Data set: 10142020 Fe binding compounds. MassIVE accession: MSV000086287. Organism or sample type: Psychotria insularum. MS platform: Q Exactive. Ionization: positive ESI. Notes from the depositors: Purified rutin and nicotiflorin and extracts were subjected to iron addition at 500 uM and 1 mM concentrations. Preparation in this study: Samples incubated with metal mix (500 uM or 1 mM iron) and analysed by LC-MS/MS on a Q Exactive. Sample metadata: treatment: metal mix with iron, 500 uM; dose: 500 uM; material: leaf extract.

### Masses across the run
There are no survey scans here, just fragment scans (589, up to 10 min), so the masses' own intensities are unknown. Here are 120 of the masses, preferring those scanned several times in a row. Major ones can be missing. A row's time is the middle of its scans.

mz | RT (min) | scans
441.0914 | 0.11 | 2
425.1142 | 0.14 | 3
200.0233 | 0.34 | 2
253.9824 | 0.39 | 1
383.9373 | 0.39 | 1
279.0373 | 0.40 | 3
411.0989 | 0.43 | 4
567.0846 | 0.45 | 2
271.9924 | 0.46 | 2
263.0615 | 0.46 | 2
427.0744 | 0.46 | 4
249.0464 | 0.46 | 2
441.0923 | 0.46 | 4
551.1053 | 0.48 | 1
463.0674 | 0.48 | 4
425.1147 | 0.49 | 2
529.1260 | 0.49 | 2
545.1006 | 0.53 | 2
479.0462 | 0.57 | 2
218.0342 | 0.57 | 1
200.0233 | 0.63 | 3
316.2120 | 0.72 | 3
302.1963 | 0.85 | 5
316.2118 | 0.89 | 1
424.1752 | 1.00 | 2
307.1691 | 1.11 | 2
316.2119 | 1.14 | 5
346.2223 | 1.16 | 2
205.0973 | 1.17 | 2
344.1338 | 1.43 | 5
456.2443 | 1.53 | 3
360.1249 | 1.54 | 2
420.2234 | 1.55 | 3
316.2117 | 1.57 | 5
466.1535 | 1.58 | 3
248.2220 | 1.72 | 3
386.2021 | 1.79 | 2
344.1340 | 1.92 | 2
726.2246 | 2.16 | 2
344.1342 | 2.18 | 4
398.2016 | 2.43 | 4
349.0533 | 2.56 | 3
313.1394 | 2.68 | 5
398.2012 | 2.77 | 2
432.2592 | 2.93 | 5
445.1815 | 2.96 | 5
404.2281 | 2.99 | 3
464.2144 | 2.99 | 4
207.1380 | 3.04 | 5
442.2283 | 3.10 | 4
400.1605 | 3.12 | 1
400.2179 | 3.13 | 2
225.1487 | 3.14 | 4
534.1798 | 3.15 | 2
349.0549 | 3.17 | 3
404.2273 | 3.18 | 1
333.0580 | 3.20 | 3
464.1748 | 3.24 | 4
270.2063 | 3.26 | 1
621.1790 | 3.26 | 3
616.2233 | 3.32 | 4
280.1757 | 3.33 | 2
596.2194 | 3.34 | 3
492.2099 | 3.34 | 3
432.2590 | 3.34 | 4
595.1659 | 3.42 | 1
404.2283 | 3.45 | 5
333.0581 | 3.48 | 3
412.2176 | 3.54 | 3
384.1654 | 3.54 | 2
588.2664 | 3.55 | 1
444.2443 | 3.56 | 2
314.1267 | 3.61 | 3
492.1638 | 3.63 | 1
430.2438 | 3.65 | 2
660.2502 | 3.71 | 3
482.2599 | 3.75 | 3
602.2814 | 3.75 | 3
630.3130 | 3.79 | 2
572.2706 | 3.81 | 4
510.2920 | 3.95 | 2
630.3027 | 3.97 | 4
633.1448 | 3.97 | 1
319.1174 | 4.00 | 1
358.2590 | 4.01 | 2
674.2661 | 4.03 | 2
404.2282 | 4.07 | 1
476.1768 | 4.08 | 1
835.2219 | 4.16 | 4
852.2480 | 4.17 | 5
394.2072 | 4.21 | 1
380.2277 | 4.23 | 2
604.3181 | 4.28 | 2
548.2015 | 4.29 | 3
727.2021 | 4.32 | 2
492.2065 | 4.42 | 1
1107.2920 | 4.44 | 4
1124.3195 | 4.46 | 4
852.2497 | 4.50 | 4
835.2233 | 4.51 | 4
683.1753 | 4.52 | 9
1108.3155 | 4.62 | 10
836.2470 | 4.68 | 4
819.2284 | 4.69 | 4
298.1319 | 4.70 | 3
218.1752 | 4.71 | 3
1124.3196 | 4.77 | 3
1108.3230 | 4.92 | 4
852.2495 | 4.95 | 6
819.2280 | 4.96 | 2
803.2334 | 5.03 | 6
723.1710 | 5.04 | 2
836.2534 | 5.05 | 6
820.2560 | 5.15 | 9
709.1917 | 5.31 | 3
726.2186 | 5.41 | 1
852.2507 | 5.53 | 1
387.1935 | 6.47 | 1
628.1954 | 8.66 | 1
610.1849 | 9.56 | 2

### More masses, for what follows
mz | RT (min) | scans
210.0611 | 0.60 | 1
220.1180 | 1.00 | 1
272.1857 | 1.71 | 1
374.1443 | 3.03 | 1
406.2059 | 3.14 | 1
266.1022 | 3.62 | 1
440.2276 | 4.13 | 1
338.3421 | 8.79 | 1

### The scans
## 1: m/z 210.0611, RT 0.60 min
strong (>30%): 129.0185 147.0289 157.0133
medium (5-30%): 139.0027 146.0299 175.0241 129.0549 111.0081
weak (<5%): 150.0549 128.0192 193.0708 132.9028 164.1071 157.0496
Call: Citric acid, O=C(O)CC(O)(CC(=O)O)C(=O)O; C6H8O7, [M+NH4]+. No standard was run. Estimated probability 0.90. Likely class: Carboxylic acids and derivatives.
Assigned peaks: 175.0241 C6H7O6+; 157.0133 C6H5O5+; 147.0289 C5H7O5+; 129.0185 C5H5O4+; 111.0081 C5H3O3+
Chance of each structure for C6H8O7 [M+NH4]+: 0.90 Citric acid, O=C(O)CC(O)(CC(=O)O)C(=O)O; 0.10 something else

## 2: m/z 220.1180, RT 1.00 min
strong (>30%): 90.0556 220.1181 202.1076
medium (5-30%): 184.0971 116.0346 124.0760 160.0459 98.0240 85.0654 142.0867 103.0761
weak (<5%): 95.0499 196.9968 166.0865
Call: pantothenic acid, C9H17NO5, [M+H]+, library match (level 2). SMILES O=C(NCCC(=O)O)C(O)C(C)(C)CO. Compound class: Organooxygen compounds.
Assigned peaks: 220.1181 precursor; 202.1076 C9H16NO4+; 184.0971 C9H14NO3+; 166.0865 C9H12NO2+; 142.0867 C7H12NO2+; 124.0760 C7H10NO+; 116.0346 C4H6NO3+ (piece *C(=O)NCCC(=O)O); 103.0761 C5H11O2+ (piece *C(O)C(C)(C)CO); 98.0240 C4H4NO2+; 95.0499 C6H7O+; 90.0556 C3H8NO2+; 85.0654 C5H9O+

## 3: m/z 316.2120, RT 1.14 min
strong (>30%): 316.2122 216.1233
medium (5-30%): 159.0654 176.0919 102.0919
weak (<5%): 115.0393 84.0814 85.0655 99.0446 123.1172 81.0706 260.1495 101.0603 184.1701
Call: [M+H]+ of C16H29NO5; best candidate, uncertain: COC(=O)CCC(=O)OCCN1C(C)(C)CC(O)CC1(C)C. Estimated probability 0.66.
Assigned peaks: 316.2122 precursor; 216.1233 C10H18NO4+; 176.0919 C7H14NO4+; 159.0654 C7H11O4+; 115.0393 C5H7O3+; 102.0919 C5H12NO+; 99.0446 C5H7O2+; 85.0655 C5H9O+; 84.0814 C5H10N+
Chance of each structure for C16H29NO5 [M+H]+: 0.66 COC(=O)CCC(=O)OCCN1C(C)(C)CC(O)CC1(C)C; 0.06 C=C(CC(=O)OC)OOCCN1C(C)(C)CC(O)CC1(C)C; 0.03 COC(=O)CCC(=O)OCCN1C(C)(C)CCC(O)C1(C)C; 0.25 something else

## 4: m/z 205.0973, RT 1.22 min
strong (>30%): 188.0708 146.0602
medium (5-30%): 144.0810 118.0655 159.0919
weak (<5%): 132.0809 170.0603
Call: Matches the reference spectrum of Tryptophan. Formula C11H12N2O2, ion [M+H]+, structure NC(Cc1c[nH]c2ccccc12)C(=O)O. Alternative with the same formula: O=C(O)CNCc1c[nH]c2ccccc12.
Assigned peaks: 188.0708 C11H10NO2+; 170.0603 C11H8NO+; 159.0919 C10H11N2+; 146.0602 C9H8NO+; 144.0810 C10H10N+; 132.0809 C9H10N+; 118.0655 C8H8N+

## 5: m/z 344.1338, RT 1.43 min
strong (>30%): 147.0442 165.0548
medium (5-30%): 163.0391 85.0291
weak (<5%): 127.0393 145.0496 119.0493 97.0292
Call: Tentatively Coumaroyl Hexoside, O=C(C=Cc1ccc(O)cc1)OC1OC(CO)C(O)C(O)C1O or a related isomer (C15H18O8, [M+NH4]+). Estimated probability 0.56. Likely class: Cinnamic acids and derivatives.
Assigned peaks: 165.0548 C9H9O3+; 163.0391 C9H7O3+; 147.0442 C9H7O2+; 85.0291 C4H5O2+

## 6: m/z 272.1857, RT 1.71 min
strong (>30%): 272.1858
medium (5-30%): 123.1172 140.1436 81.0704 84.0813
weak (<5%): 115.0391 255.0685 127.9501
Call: Tentatively COC(=O)CCC(=O)OC1CC(C)(C)NC(C)(C)C1 or a related isomer (C14H25NO4, [M+H]+). Estimated probability 0.51.
Assigned peaks: 272.1858 precursor; 140.1436 C9H18N+; 123.1172 C9H15+; 115.0391 C5H7O3+; 84.0813 C5H10N+; 81.0704 C6H9+
Chance of each structure for C14H25NO4 [M+H]+: 0.38 COC(=O)CCC(=O)OC1CC(C)(C)NC(C)(C)C1; 0.37 CC1(C)CC(OC(=O)CCCC(=O)O)CC(C)(C)N1; 0.25 something else

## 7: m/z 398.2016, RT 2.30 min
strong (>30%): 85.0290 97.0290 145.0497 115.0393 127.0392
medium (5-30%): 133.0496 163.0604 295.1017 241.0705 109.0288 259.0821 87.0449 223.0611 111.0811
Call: Tentatively C=C(C)CCOC1OC(COC2OCC(O)C(O)C2O)C(O)C(O)C1O or a related isomer (C16H28O10, [M+NH4]+). Estimated probability 0.52. Likely class: Fatty Acyls.
Assigned peaks: 163.0604 C6H11O5+; 145.0497 C6H9O4+; 133.0496 C5H9O4+; 127.0392 C6H7O3+; 115.0393 C5H7O3+; 111.0811 C7H11O+; 109.0288 C6H5O2+; 97.0290 C5H5O2+; 87.0449 C4H7O2+; 85.0290 C4H5O2+
Chance of each structure for C16H28O10 [M+NH4]+: 0.08 C=C(C)CCOC1OC(COC2OCC(O)C(O)C2O)C(O)C(O)C1O; 0.05 C=C(C)CCOC1OC(COC2OC(CO)C(O)C2O)C(O)C(O)C1O; 0.05 CCC=CCOC1OC(COC2OCC(O)C(O)C2O)C(O)C(O)C1O; 0.82 something else

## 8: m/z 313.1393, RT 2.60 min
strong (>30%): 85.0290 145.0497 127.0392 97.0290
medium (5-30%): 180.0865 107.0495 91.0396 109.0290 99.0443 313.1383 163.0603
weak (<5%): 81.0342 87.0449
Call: [M+NH4]+ of C14H17NO6; probably Prulaurasin, N#CC(OC1OC(CO)C(O)C(O)C1O)c1ccccc1 or a near isomer. Estimated probability 0.84. Likely class: Organooxygen compounds.
Assigned peaks: 313.1383 precursor; 180.0865 C6H14NO5+; 163.0603 C6H11O5+; 145.0497 C6H9O4+; 127.0392 C6H7O3+; 109.0290 C6H5O2+; 107.0495 C7H7O+; 99.0443 C5H7O2+; 97.0290 C5H5O2+; 91.0396 C3H7O3+; 85.0290 C4H5O2+

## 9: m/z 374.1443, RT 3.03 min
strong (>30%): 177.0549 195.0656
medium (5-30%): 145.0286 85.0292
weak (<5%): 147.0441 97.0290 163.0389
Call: Tentatively COc1cc(C=CC(=O)O)ccc1OC1OC(CO)C(O)C(O)C1O or a related isomer (C16H20O9, [M+NH4]+). Estimated probability 0.61. Likely class: Organooxygen compounds.
Assigned peaks: 195.0656 C10H11O4+; 177.0549 C10H9O3+; 145.0286 C9H5O2+; 85.0292 C4H5O2+

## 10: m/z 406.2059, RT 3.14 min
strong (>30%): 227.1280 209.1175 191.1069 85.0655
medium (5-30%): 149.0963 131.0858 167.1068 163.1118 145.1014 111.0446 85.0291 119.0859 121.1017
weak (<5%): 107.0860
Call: [M+NH4]+ of 12:4+3O fatty acyl hexoside (C18H28O9); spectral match. O=C(O)CC1CCC(=O)C1CC=CCCOC1OC(CO)C(O)C(O)C1O No standard was run, so an isomer is possible. Belongs to Lipids and lipid-like molecules > Fatty Acyls.
Assigned peaks: 227.1280 C12H19O4+; 209.1175 C12H17O3+; 191.1069 C12H15O2+; 167.1068 C10H15O2+; 163.1118 C11H15O+; 149.0963 C10H13O+; 145.1014 C11H13+; 131.0858 C10H11+; 121.1017 C9H13+; 119.0859 C9H11+; 111.0446 C6H7O2+; 107.0860 C8H11+; 85.0655 C5H9O+; 85.0291 C4H5O2+

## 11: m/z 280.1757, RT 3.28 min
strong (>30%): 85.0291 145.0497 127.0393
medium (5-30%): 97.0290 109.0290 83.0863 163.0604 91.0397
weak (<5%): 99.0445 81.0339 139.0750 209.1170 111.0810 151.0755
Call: Tentatively CCC=CCCOC1OC(CO)C(O)C(O)C1O or a related isomer (C12H22O6, [M+NH4]+). Estimated probability 0.60.
Assigned peaks: 163.0604 C6H11O5+; 145.0497 C6H9O4+; 127.0393 C6H7O3+; 109.0290 C6H5O2+; 99.0445 C5H7O2+; 97.0290 C5H5O2+; 91.0397 C3H7O3+; 85.0291 C4H5O2+; 83.0863 C6H11+

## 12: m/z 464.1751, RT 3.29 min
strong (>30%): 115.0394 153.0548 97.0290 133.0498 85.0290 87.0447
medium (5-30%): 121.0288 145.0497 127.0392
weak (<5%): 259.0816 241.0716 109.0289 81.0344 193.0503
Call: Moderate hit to Gaultherin, COC(=O)c1ccccc1OC1OC(COC2OCC(O)C(O)C2O)C(O)C(O)C1O; C19H26O12 as [M+NH4]+. The formula is firmer than the structure.
Assigned peaks: 259.0816 C11H15O7+; 241.0716 C11H13O6+; 193.0503 C10H9O4+; 153.0548 C8H9O3+; 145.0497 C6H9O4+; 133.0498 C5H9O4+; 127.0392 C6H7O3+; 121.0288 C7H5O2+; 115.0394 C5H7O3+; 109.0289 C6H5O2+; 97.0290 C5H5O2+; 87.0447 C4H7O2+; 85.0290 C4H5O2+

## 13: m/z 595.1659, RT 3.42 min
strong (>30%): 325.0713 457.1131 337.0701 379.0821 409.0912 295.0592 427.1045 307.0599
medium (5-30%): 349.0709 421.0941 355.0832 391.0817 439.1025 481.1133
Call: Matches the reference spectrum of Vicenin 2. Formula C27H30O15, ion [M+H]+, structure O=c1cc(-c2ccc(O)cc2)oc2c(C3OC(CO)C(O)C(O)C3O)c(O)c(C3OC(CO)C(O)C(O)C3O)c(O)c12. Ambiguous: 5,7-dihydroxy-3-(4-hydroxyphenyl)-6,8-bis[3,4,5-trihydroxy-6-(hydroxymethyl)oxan-2-yl]chromen-4-one (O=c1c(-c2ccc(O)cc2)coc2c(C3OC(CO)C(O)C(O)C3O)c(O)c(C3OC(CO)C(O)C(O)C3O)c(O)c12) fits too. Belongs to Phenylpropanoids and polyketides / Flavonoids.
Assigned peaks: 481.1133 C25H21O10+; 457.1131 C23H21O10+; 427.1045 C22H19O9+; 355.0832 C19H15O7+; 325.0713 C18H13O6+; 307.0599 C18H11O5+

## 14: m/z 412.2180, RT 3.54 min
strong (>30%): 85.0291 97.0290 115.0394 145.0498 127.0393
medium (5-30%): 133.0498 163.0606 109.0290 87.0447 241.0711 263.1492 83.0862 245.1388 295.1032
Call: Level 3: C17H30O10 | [M+NH4]+ | 3-Hexenylvicianoside or isomer | CCC=CCCOC1OC(COC2OCC(O)C(O)C2O)C(O)C(O)C1O.
Assigned peaks: 295.1032 C11H19O9+; 263.1492 C12H23O6+; 245.1388 C12H21O5+; 163.0606 C6H11O5+; 145.0498 C6H9O4+; 133.0498 C5H9O4+; 127.0393 C6H7O3+; 115.0394 C5H7O3+; 109.0290 C6H5O2+; 97.0290 C5H5O2+; 85.0291 C4H5O2+; 83.0862 C6H11+

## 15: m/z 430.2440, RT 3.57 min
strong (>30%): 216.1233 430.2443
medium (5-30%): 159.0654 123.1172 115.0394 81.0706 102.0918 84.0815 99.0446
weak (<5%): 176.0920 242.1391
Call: [M+H]+ of C21H35NO8, probably COC(=O)CCC(=O)OCCN1C(C)(C)CC(OC(=O)CCC(=O)OC)CC1(C)C. Estimated probability 0.78. Likely class: Carboxylic acids and derivatives.
Assigned peaks: 430.2443 precursor; 216.1233 C10H18NO4+; 159.0654 C7H11O4+ (piece *CCOC(=O)CCC(=O)OC); 123.1172 C9H15+; 115.0394 C5H7O3+ (piece *C(=O)CCC(=O)OC); 102.0918 C5H12NO+; 99.0446 C5H7O2+; 84.0815 C5H10N+ tetrahydropyridinium (piperidine type); 81.0706 C6H9+
Chance of each structure for C21H35NO8 [M+H]+: 0.78 COC(=O)CCC(=O)OCCN1C(C)(C)CC(OC(=O)CCC(=O)OC)CC1(C)C; 0.22 something else

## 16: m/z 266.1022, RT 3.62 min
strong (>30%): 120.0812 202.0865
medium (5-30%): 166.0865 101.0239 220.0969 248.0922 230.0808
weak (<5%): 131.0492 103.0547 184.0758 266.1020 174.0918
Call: [M+H]+ of C13H15NO5, probably N-succinyl-phenylalanine, O=C(O)CCC(=O)NC(Cc1ccccc1)C(=O)O. Estimated probability 0.74. Likely class: Carboxylic acids and derivatives.
Assigned peaks: 266.1020 precursor; 248.0922 C13H14NO4+; 220.0969 C12H14NO3+; 202.0865 C12H12NO2+; 166.0865 C9H12NO2+ (piece *NC(Cc1ccccc1)C(=O)O); 131.0492 C9H7O+; 120.0812 C8H10N+ phenylalanine immonium; 101.0239 C4H5O3+ (piece *C(=O)CCC(=O)O)
Chance of each structure for C13H15NO5 [M+H]+: 0.74 N-succinyl-phenylalanine, O=C(O)CCC(=O)NC(Cc1ccccc1)C(=O)O; 0.26 something else

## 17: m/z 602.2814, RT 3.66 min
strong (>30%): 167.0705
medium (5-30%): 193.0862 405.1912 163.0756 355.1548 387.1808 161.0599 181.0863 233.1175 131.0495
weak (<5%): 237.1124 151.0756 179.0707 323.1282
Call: Tentatively COc1cc(CC(CO)C(COC2OC(CO)C(O)C(O)C2O)Cc2cc(OC)c(O)c(OC)c2)cc(OC)c1O or a related isomer (C28H40O13, [M+NH4]+). Estimated probability 0.51. Likely class: Lignan glycosides.
Assigned peaks: 405.1912 C22H29O7+; 237.1124 C13H17O4+; 233.1175 C14H17O3+; 193.0862 C11H13O3+; 181.0863 C10H13O3+; 179.0707 C10H11O3+; 167.0705 C9H11O3+; 163.0756 C10H11O2+; 161.0599 C10H9O2+; 151.0756 C9H11O2+; 131.0495 C9H7O+
Chance of each structure for C28H40O13 [M+NH4]+: 0.23 COc1cc(CC(CO)C(COC2OC(CO)C(O)C(O)C2O)Cc2cc(OC)c(O)c(OC)c2)cc(OC)c1O; 0.04 COCC(Cc1cc(OC)c(O)c(OC)c1)C(COC1OC(CO)C(O)C(O)C1O)Cc1cc(O)c(O)c(OC)c1; 0.03 COc1cc(CC(CO)C(CO)Cc2cc(OC)c(OC3OC(CO)C(O)C(O)C3O)c(OC)c2)cc(OC)c1O; 0.70 something else

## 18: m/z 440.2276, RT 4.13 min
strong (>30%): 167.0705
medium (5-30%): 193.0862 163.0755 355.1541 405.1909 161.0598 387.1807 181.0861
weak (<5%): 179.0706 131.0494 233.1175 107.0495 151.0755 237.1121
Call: [M+NH4]+ of C22H30O8; best candidate, uncertain: 5,5'-Dimethoxysecoisolariciresinol, COc1cc(CC(CO)C(CO)Cc2cc(OC)c(O)c(OC)c2)cc(OC)c1O. Estimated probability 0.54. Likely class: Dibenzylbutane lignans.
Assigned peaks: 405.1909 C22H29O7+; 387.1807 C22H27O6+; 355.1541 C21H23O5+; 233.1175 C14H17O3+; 193.0862 C11H13O3+; 181.0861 C10H13O3+; 179.0706 C10H11O3+; 167.0705 C9H11O3+; 163.0755 C10H11O2+; 161.0598 C10H9O2+; 151.0755 C9H11O2+; 131.0494 C9H7O+; 107.0495 C7H7O+
Chance of each structure for C22H30O8 [M+NH4]+: 0.54 5,5'-Dimethoxysecoisolariciresinol, COc1cc(CC(CO)C(CO)Cc2cc(OC)c(O)c(OC)c2)cc(OC)c1O; 0.46 something else

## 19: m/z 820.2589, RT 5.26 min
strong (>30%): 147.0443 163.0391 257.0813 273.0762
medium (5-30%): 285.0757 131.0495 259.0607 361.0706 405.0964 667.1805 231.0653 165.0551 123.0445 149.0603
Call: Likely formula C45H38O14 ([M+NH4]+, ion C45H42NO14+). A better scan would help confirm this. Estimated probability 0.84.
Assigned peaks: 667.1805 C37H31O12+; 361.0706 C21H13O6+; 285.0757 C16H13O5+; 273.0762 C15H13O5+; 259.0607 C14H11O5+; 257.0813 C15H13O4+; 231.0653 C13H11O4+; 165.0551 C9H9O3+; 163.0391 C9H7O3+; 149.0603 C9H9O2+; 147.0443 C9H7O2+; 131.0495 C9H7O+; 123.0445 C7H7O2+

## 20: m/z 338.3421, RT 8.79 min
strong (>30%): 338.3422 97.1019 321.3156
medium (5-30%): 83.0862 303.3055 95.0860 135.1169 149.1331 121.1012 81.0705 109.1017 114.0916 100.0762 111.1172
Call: [M+H]+ of FA 22:1 amide, C22H43NO. Estimated probability 0.93.
Assigned peaks: 338.3422 precursor; 321.3156 C22H41O+; 303.3055 C22H39+; 149.1331 C11H17+; 135.1169 C10H15+; 121.1012 C9H13+; 114.0916 C6H12NO+; 111.1172 C8H15+; 109.1017 C8H13+; 100.0762 C5H10NO+; 97.1019 C7H13+; 95.0860 C7H11+; 83.0862 C6H11+; 81.0705 C6H9+

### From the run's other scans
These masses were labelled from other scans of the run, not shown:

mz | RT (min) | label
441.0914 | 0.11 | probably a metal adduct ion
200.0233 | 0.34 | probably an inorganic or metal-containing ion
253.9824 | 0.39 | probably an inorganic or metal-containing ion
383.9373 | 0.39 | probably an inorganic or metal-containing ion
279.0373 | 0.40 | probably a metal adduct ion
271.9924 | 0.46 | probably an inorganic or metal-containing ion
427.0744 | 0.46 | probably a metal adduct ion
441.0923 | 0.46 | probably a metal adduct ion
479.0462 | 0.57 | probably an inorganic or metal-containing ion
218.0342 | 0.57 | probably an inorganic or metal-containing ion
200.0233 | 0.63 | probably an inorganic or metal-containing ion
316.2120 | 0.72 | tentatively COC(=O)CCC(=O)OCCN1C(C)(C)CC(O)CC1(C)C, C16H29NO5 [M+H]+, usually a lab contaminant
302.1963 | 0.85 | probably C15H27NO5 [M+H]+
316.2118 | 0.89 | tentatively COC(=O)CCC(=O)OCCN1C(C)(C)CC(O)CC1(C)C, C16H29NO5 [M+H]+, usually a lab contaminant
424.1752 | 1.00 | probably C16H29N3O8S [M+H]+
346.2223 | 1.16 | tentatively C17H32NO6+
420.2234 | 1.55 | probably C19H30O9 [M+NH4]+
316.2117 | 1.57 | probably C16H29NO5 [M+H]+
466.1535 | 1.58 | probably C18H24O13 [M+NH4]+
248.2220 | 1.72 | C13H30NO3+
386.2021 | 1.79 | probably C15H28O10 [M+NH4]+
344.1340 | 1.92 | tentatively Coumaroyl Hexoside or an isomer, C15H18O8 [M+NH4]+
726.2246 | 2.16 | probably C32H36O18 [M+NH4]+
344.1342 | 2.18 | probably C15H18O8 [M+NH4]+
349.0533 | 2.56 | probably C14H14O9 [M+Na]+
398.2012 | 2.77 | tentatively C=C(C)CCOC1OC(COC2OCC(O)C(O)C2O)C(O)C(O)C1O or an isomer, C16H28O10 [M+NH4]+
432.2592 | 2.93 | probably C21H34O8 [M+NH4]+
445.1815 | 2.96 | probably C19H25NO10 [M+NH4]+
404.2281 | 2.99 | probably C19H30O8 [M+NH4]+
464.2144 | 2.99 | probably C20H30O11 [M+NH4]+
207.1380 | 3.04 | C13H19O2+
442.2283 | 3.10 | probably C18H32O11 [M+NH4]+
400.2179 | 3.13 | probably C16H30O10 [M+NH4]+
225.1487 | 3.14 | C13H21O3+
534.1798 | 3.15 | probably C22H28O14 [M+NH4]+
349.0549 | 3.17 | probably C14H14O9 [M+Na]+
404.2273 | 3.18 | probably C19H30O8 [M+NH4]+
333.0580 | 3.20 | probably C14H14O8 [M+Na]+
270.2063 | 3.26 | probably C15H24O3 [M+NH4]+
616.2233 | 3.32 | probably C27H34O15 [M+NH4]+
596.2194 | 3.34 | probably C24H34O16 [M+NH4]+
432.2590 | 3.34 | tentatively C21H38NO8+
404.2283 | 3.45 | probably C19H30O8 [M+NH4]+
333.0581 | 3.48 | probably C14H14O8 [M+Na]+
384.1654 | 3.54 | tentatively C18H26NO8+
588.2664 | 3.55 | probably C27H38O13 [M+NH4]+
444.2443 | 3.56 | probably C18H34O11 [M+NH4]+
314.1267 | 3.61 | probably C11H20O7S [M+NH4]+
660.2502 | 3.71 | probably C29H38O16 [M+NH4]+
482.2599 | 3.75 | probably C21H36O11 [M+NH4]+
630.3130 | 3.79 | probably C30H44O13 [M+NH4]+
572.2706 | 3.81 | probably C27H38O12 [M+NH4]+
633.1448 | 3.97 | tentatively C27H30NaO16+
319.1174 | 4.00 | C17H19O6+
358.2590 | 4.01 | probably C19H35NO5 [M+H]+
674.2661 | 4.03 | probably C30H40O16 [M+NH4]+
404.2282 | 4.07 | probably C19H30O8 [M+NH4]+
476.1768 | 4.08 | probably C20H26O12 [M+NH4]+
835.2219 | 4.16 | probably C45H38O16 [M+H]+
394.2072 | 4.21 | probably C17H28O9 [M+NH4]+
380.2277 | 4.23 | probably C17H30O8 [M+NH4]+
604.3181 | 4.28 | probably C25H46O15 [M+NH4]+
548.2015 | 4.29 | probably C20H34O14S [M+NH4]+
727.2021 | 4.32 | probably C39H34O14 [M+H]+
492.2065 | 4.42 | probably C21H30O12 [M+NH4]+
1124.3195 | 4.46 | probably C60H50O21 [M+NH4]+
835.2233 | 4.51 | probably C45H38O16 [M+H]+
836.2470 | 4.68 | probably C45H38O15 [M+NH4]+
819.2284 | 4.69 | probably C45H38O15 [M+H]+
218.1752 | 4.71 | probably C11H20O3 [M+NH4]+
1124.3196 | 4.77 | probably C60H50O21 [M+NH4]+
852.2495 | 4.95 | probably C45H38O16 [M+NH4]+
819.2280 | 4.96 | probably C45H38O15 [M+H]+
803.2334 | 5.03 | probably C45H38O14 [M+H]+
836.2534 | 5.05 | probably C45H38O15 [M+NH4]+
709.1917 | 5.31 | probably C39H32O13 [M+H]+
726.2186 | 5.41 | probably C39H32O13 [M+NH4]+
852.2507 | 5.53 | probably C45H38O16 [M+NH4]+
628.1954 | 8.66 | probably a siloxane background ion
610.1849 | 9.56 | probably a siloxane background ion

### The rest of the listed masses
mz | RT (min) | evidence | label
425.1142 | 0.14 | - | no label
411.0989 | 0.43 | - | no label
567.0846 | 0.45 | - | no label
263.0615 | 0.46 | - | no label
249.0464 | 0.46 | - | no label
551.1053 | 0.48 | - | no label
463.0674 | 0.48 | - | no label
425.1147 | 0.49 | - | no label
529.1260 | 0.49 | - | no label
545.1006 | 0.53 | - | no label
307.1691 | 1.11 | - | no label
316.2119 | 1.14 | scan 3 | tentatively COC(=O)CCC(=O)OCCN1C(C)(C)CC(O)CC1(C)C, C16H29NO5 [M+H]+, usually a lab contaminant
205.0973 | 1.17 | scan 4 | putatively Tryptophan or an isomer, C11H12N2O2 [M+H]+
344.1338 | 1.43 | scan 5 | tentatively Coumaroyl Hexoside or an isomer, C15H18O8 [M+NH4]+
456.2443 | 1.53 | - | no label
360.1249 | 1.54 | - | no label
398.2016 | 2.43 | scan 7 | tentatively C=C(C)CCOC1OC(COC2OCC(O)C(O)C2O)C(O)C(O)C1O or an isomer, C16H28O10 [M+NH4]+
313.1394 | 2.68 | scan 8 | likely Prulaurasin or an isomer, C14H17NO6 [M+NH4]+
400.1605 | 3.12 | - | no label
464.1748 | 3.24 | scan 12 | tentatively Gaultherin or an isomer, C19H26O12 [M+NH4]+
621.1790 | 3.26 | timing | probably [M+Na]+ of the molecule that gives 616.2233 (C27H34O15)
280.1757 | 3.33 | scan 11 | tentatively CCC=CCCOC1OC(CO)C(O)C(O)C1O or an isomer, C12H22O6 [M+NH4]+
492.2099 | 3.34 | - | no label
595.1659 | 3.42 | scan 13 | putatively Vicenin 2 or an isomer, C27H30O15 [M+H]+
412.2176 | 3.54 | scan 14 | tentatively 3-Hexenylvicianoside or an isomer, C17H30O10 [M+NH4]+
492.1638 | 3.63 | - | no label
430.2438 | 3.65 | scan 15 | likely COC(=O)CCC(=O)OCCN1C(C)(C)CC(OC(=O)CCC(=O)OC)CC1(C)C, C21H35NO8 [M+H]+, usually a lab contaminant
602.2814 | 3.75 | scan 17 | tentatively COc1cc(CC(CO)C(COC2OC(CO)C(O)C(O)C2O)Cc2cc(OC)c(O)c(OC)c2)cc(OC)c1O or an isomer, C28H40O13 [M+NH4]+
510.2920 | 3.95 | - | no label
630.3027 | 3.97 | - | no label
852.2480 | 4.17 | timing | probably [M+NH4]+ of the molecule that gives 835.2219 (C45H38O16)
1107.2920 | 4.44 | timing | probably [M+H]+ of the molecule that gives 1124.3195 (C60H50O21)
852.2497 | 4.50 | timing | probably [M+NH4]+ of the molecule that gives 835.2233 (C45H38O16)
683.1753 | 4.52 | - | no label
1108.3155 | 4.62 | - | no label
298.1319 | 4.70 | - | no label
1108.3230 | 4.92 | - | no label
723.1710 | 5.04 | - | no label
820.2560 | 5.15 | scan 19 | probably C45H38O14 [M+NH4]+
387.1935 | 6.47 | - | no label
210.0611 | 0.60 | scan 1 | Citric acid, C6H8O7 [M+NH4]+
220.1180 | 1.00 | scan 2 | putatively pantothenic acid, C9H17NO5 [M+H]+
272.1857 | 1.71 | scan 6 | tentatively COC(=O)CCC(=O)OC1CC(C)(C)NC(C)(C)C1 or an isomer, C14H25NO4 [M+H]+, usually a lab contaminant
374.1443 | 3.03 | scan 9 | tentatively COc1cc(C=CC(=O)O)ccc1OC1OC(CO)C(O)C(O)C1O or an isomer, C16H20O9 [M+NH4]+
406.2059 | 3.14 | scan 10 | putatively 12:4+3O fatty acyl hexoside or an isomer, C18H28O9 [M+NH4]+
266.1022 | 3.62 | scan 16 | likely N-succinyl-phenylalanine, C13H15NO5 [M+H]+
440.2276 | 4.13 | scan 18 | tentatively 5,5'-Dimethoxysecoisolariciresinol, C22H30O8 [M+NH4]+
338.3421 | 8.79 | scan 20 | FA 22:1 amide, C22H43NO [M+H]+, usually a lab contaminant

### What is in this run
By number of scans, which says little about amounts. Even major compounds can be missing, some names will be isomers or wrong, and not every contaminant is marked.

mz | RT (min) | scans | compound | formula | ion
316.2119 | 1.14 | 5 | tentatively COC(=O)CCC(=O)OCCN1C(C)(C)CC(O)CC1(C)C, usually a lab contaminant | C16H29NO5 | [M+H]+
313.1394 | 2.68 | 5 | likely Prulaurasin or an isomer | C14H17NO6 | [M+NH4]+
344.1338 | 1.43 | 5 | tentatively Coumaroyl Hexoside or an isomer | C15H18O8 | [M+NH4]+
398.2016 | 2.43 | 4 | tentatively C=C(C)CCOC1OC(COC2OCC(O)C(O)C2O)C(O)C(O)C1O or an isomer | C16H28O10 | [M+NH4]+
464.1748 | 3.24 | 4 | tentatively Gaultherin or an isomer | C19H26O12 | [M+NH4]+
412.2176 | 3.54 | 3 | tentatively 3-Hexenylvicianoside or an isomer | C17H30O10 | [M+NH4]+
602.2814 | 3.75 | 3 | tentatively COc1cc(CC(CO)C(COC2OC(CO)C(O)C(O)C2O)Cc2cc(OC)c(O)c(OC)c2)cc(OC)c1O or an isomer | C28H40O13 | [M+NH4]+
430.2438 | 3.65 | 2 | likely COC(=O)CCC(=O)OCCN1C(C)(C)CC(OC(=O)CCC(=O)OC)CC1(C)C, usually a lab contaminant | C21H35NO8 | [M+H]+
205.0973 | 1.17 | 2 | putatively Tryptophan or an isomer | C11H12N2O2 | [M+H]+
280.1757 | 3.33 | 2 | tentatively CCC=CCCOC1OC(CO)C(O)C(O)C1O or an isomer | C12H22O6 | [M+NH4]+
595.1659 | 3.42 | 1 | putatively Vicenin 2 or an isomer | C27H30O15 | [M+H]+
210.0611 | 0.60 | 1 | Citric acid | C6H8O7 | [M+NH4]+
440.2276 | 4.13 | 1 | tentatively 5,5'-Dimethoxysecoisolariciresinol | C22H30O8 | [M+NH4]+
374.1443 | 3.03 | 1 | tentatively COc1cc(C=CC(=O)O)ccc1OC1OC(CO)C(O)C(O)C1O or an isomer | C16H20O9 | [M+NH4]+
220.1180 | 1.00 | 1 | putatively pantothenic acid | C9H17NO5 | [M+H]+
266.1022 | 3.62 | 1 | likely N-succinyl-phenylalanine | C13H15NO5 | [M+H]+
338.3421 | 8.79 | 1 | FA 22:1 amide, usually a lab contaminant | C22H43NO | [M+H]+
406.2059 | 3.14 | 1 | putatively 12:4+3O fatty acyl hexoside or an isomer | C18H28O9 | [M+NH4]+
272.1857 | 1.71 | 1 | tentatively COC(=O)CCC(=O)OC1CC(C)(C)NC(C)(C)C1 or an isomer, usually a lab contaminant | C14H25NO4 | [M+H]+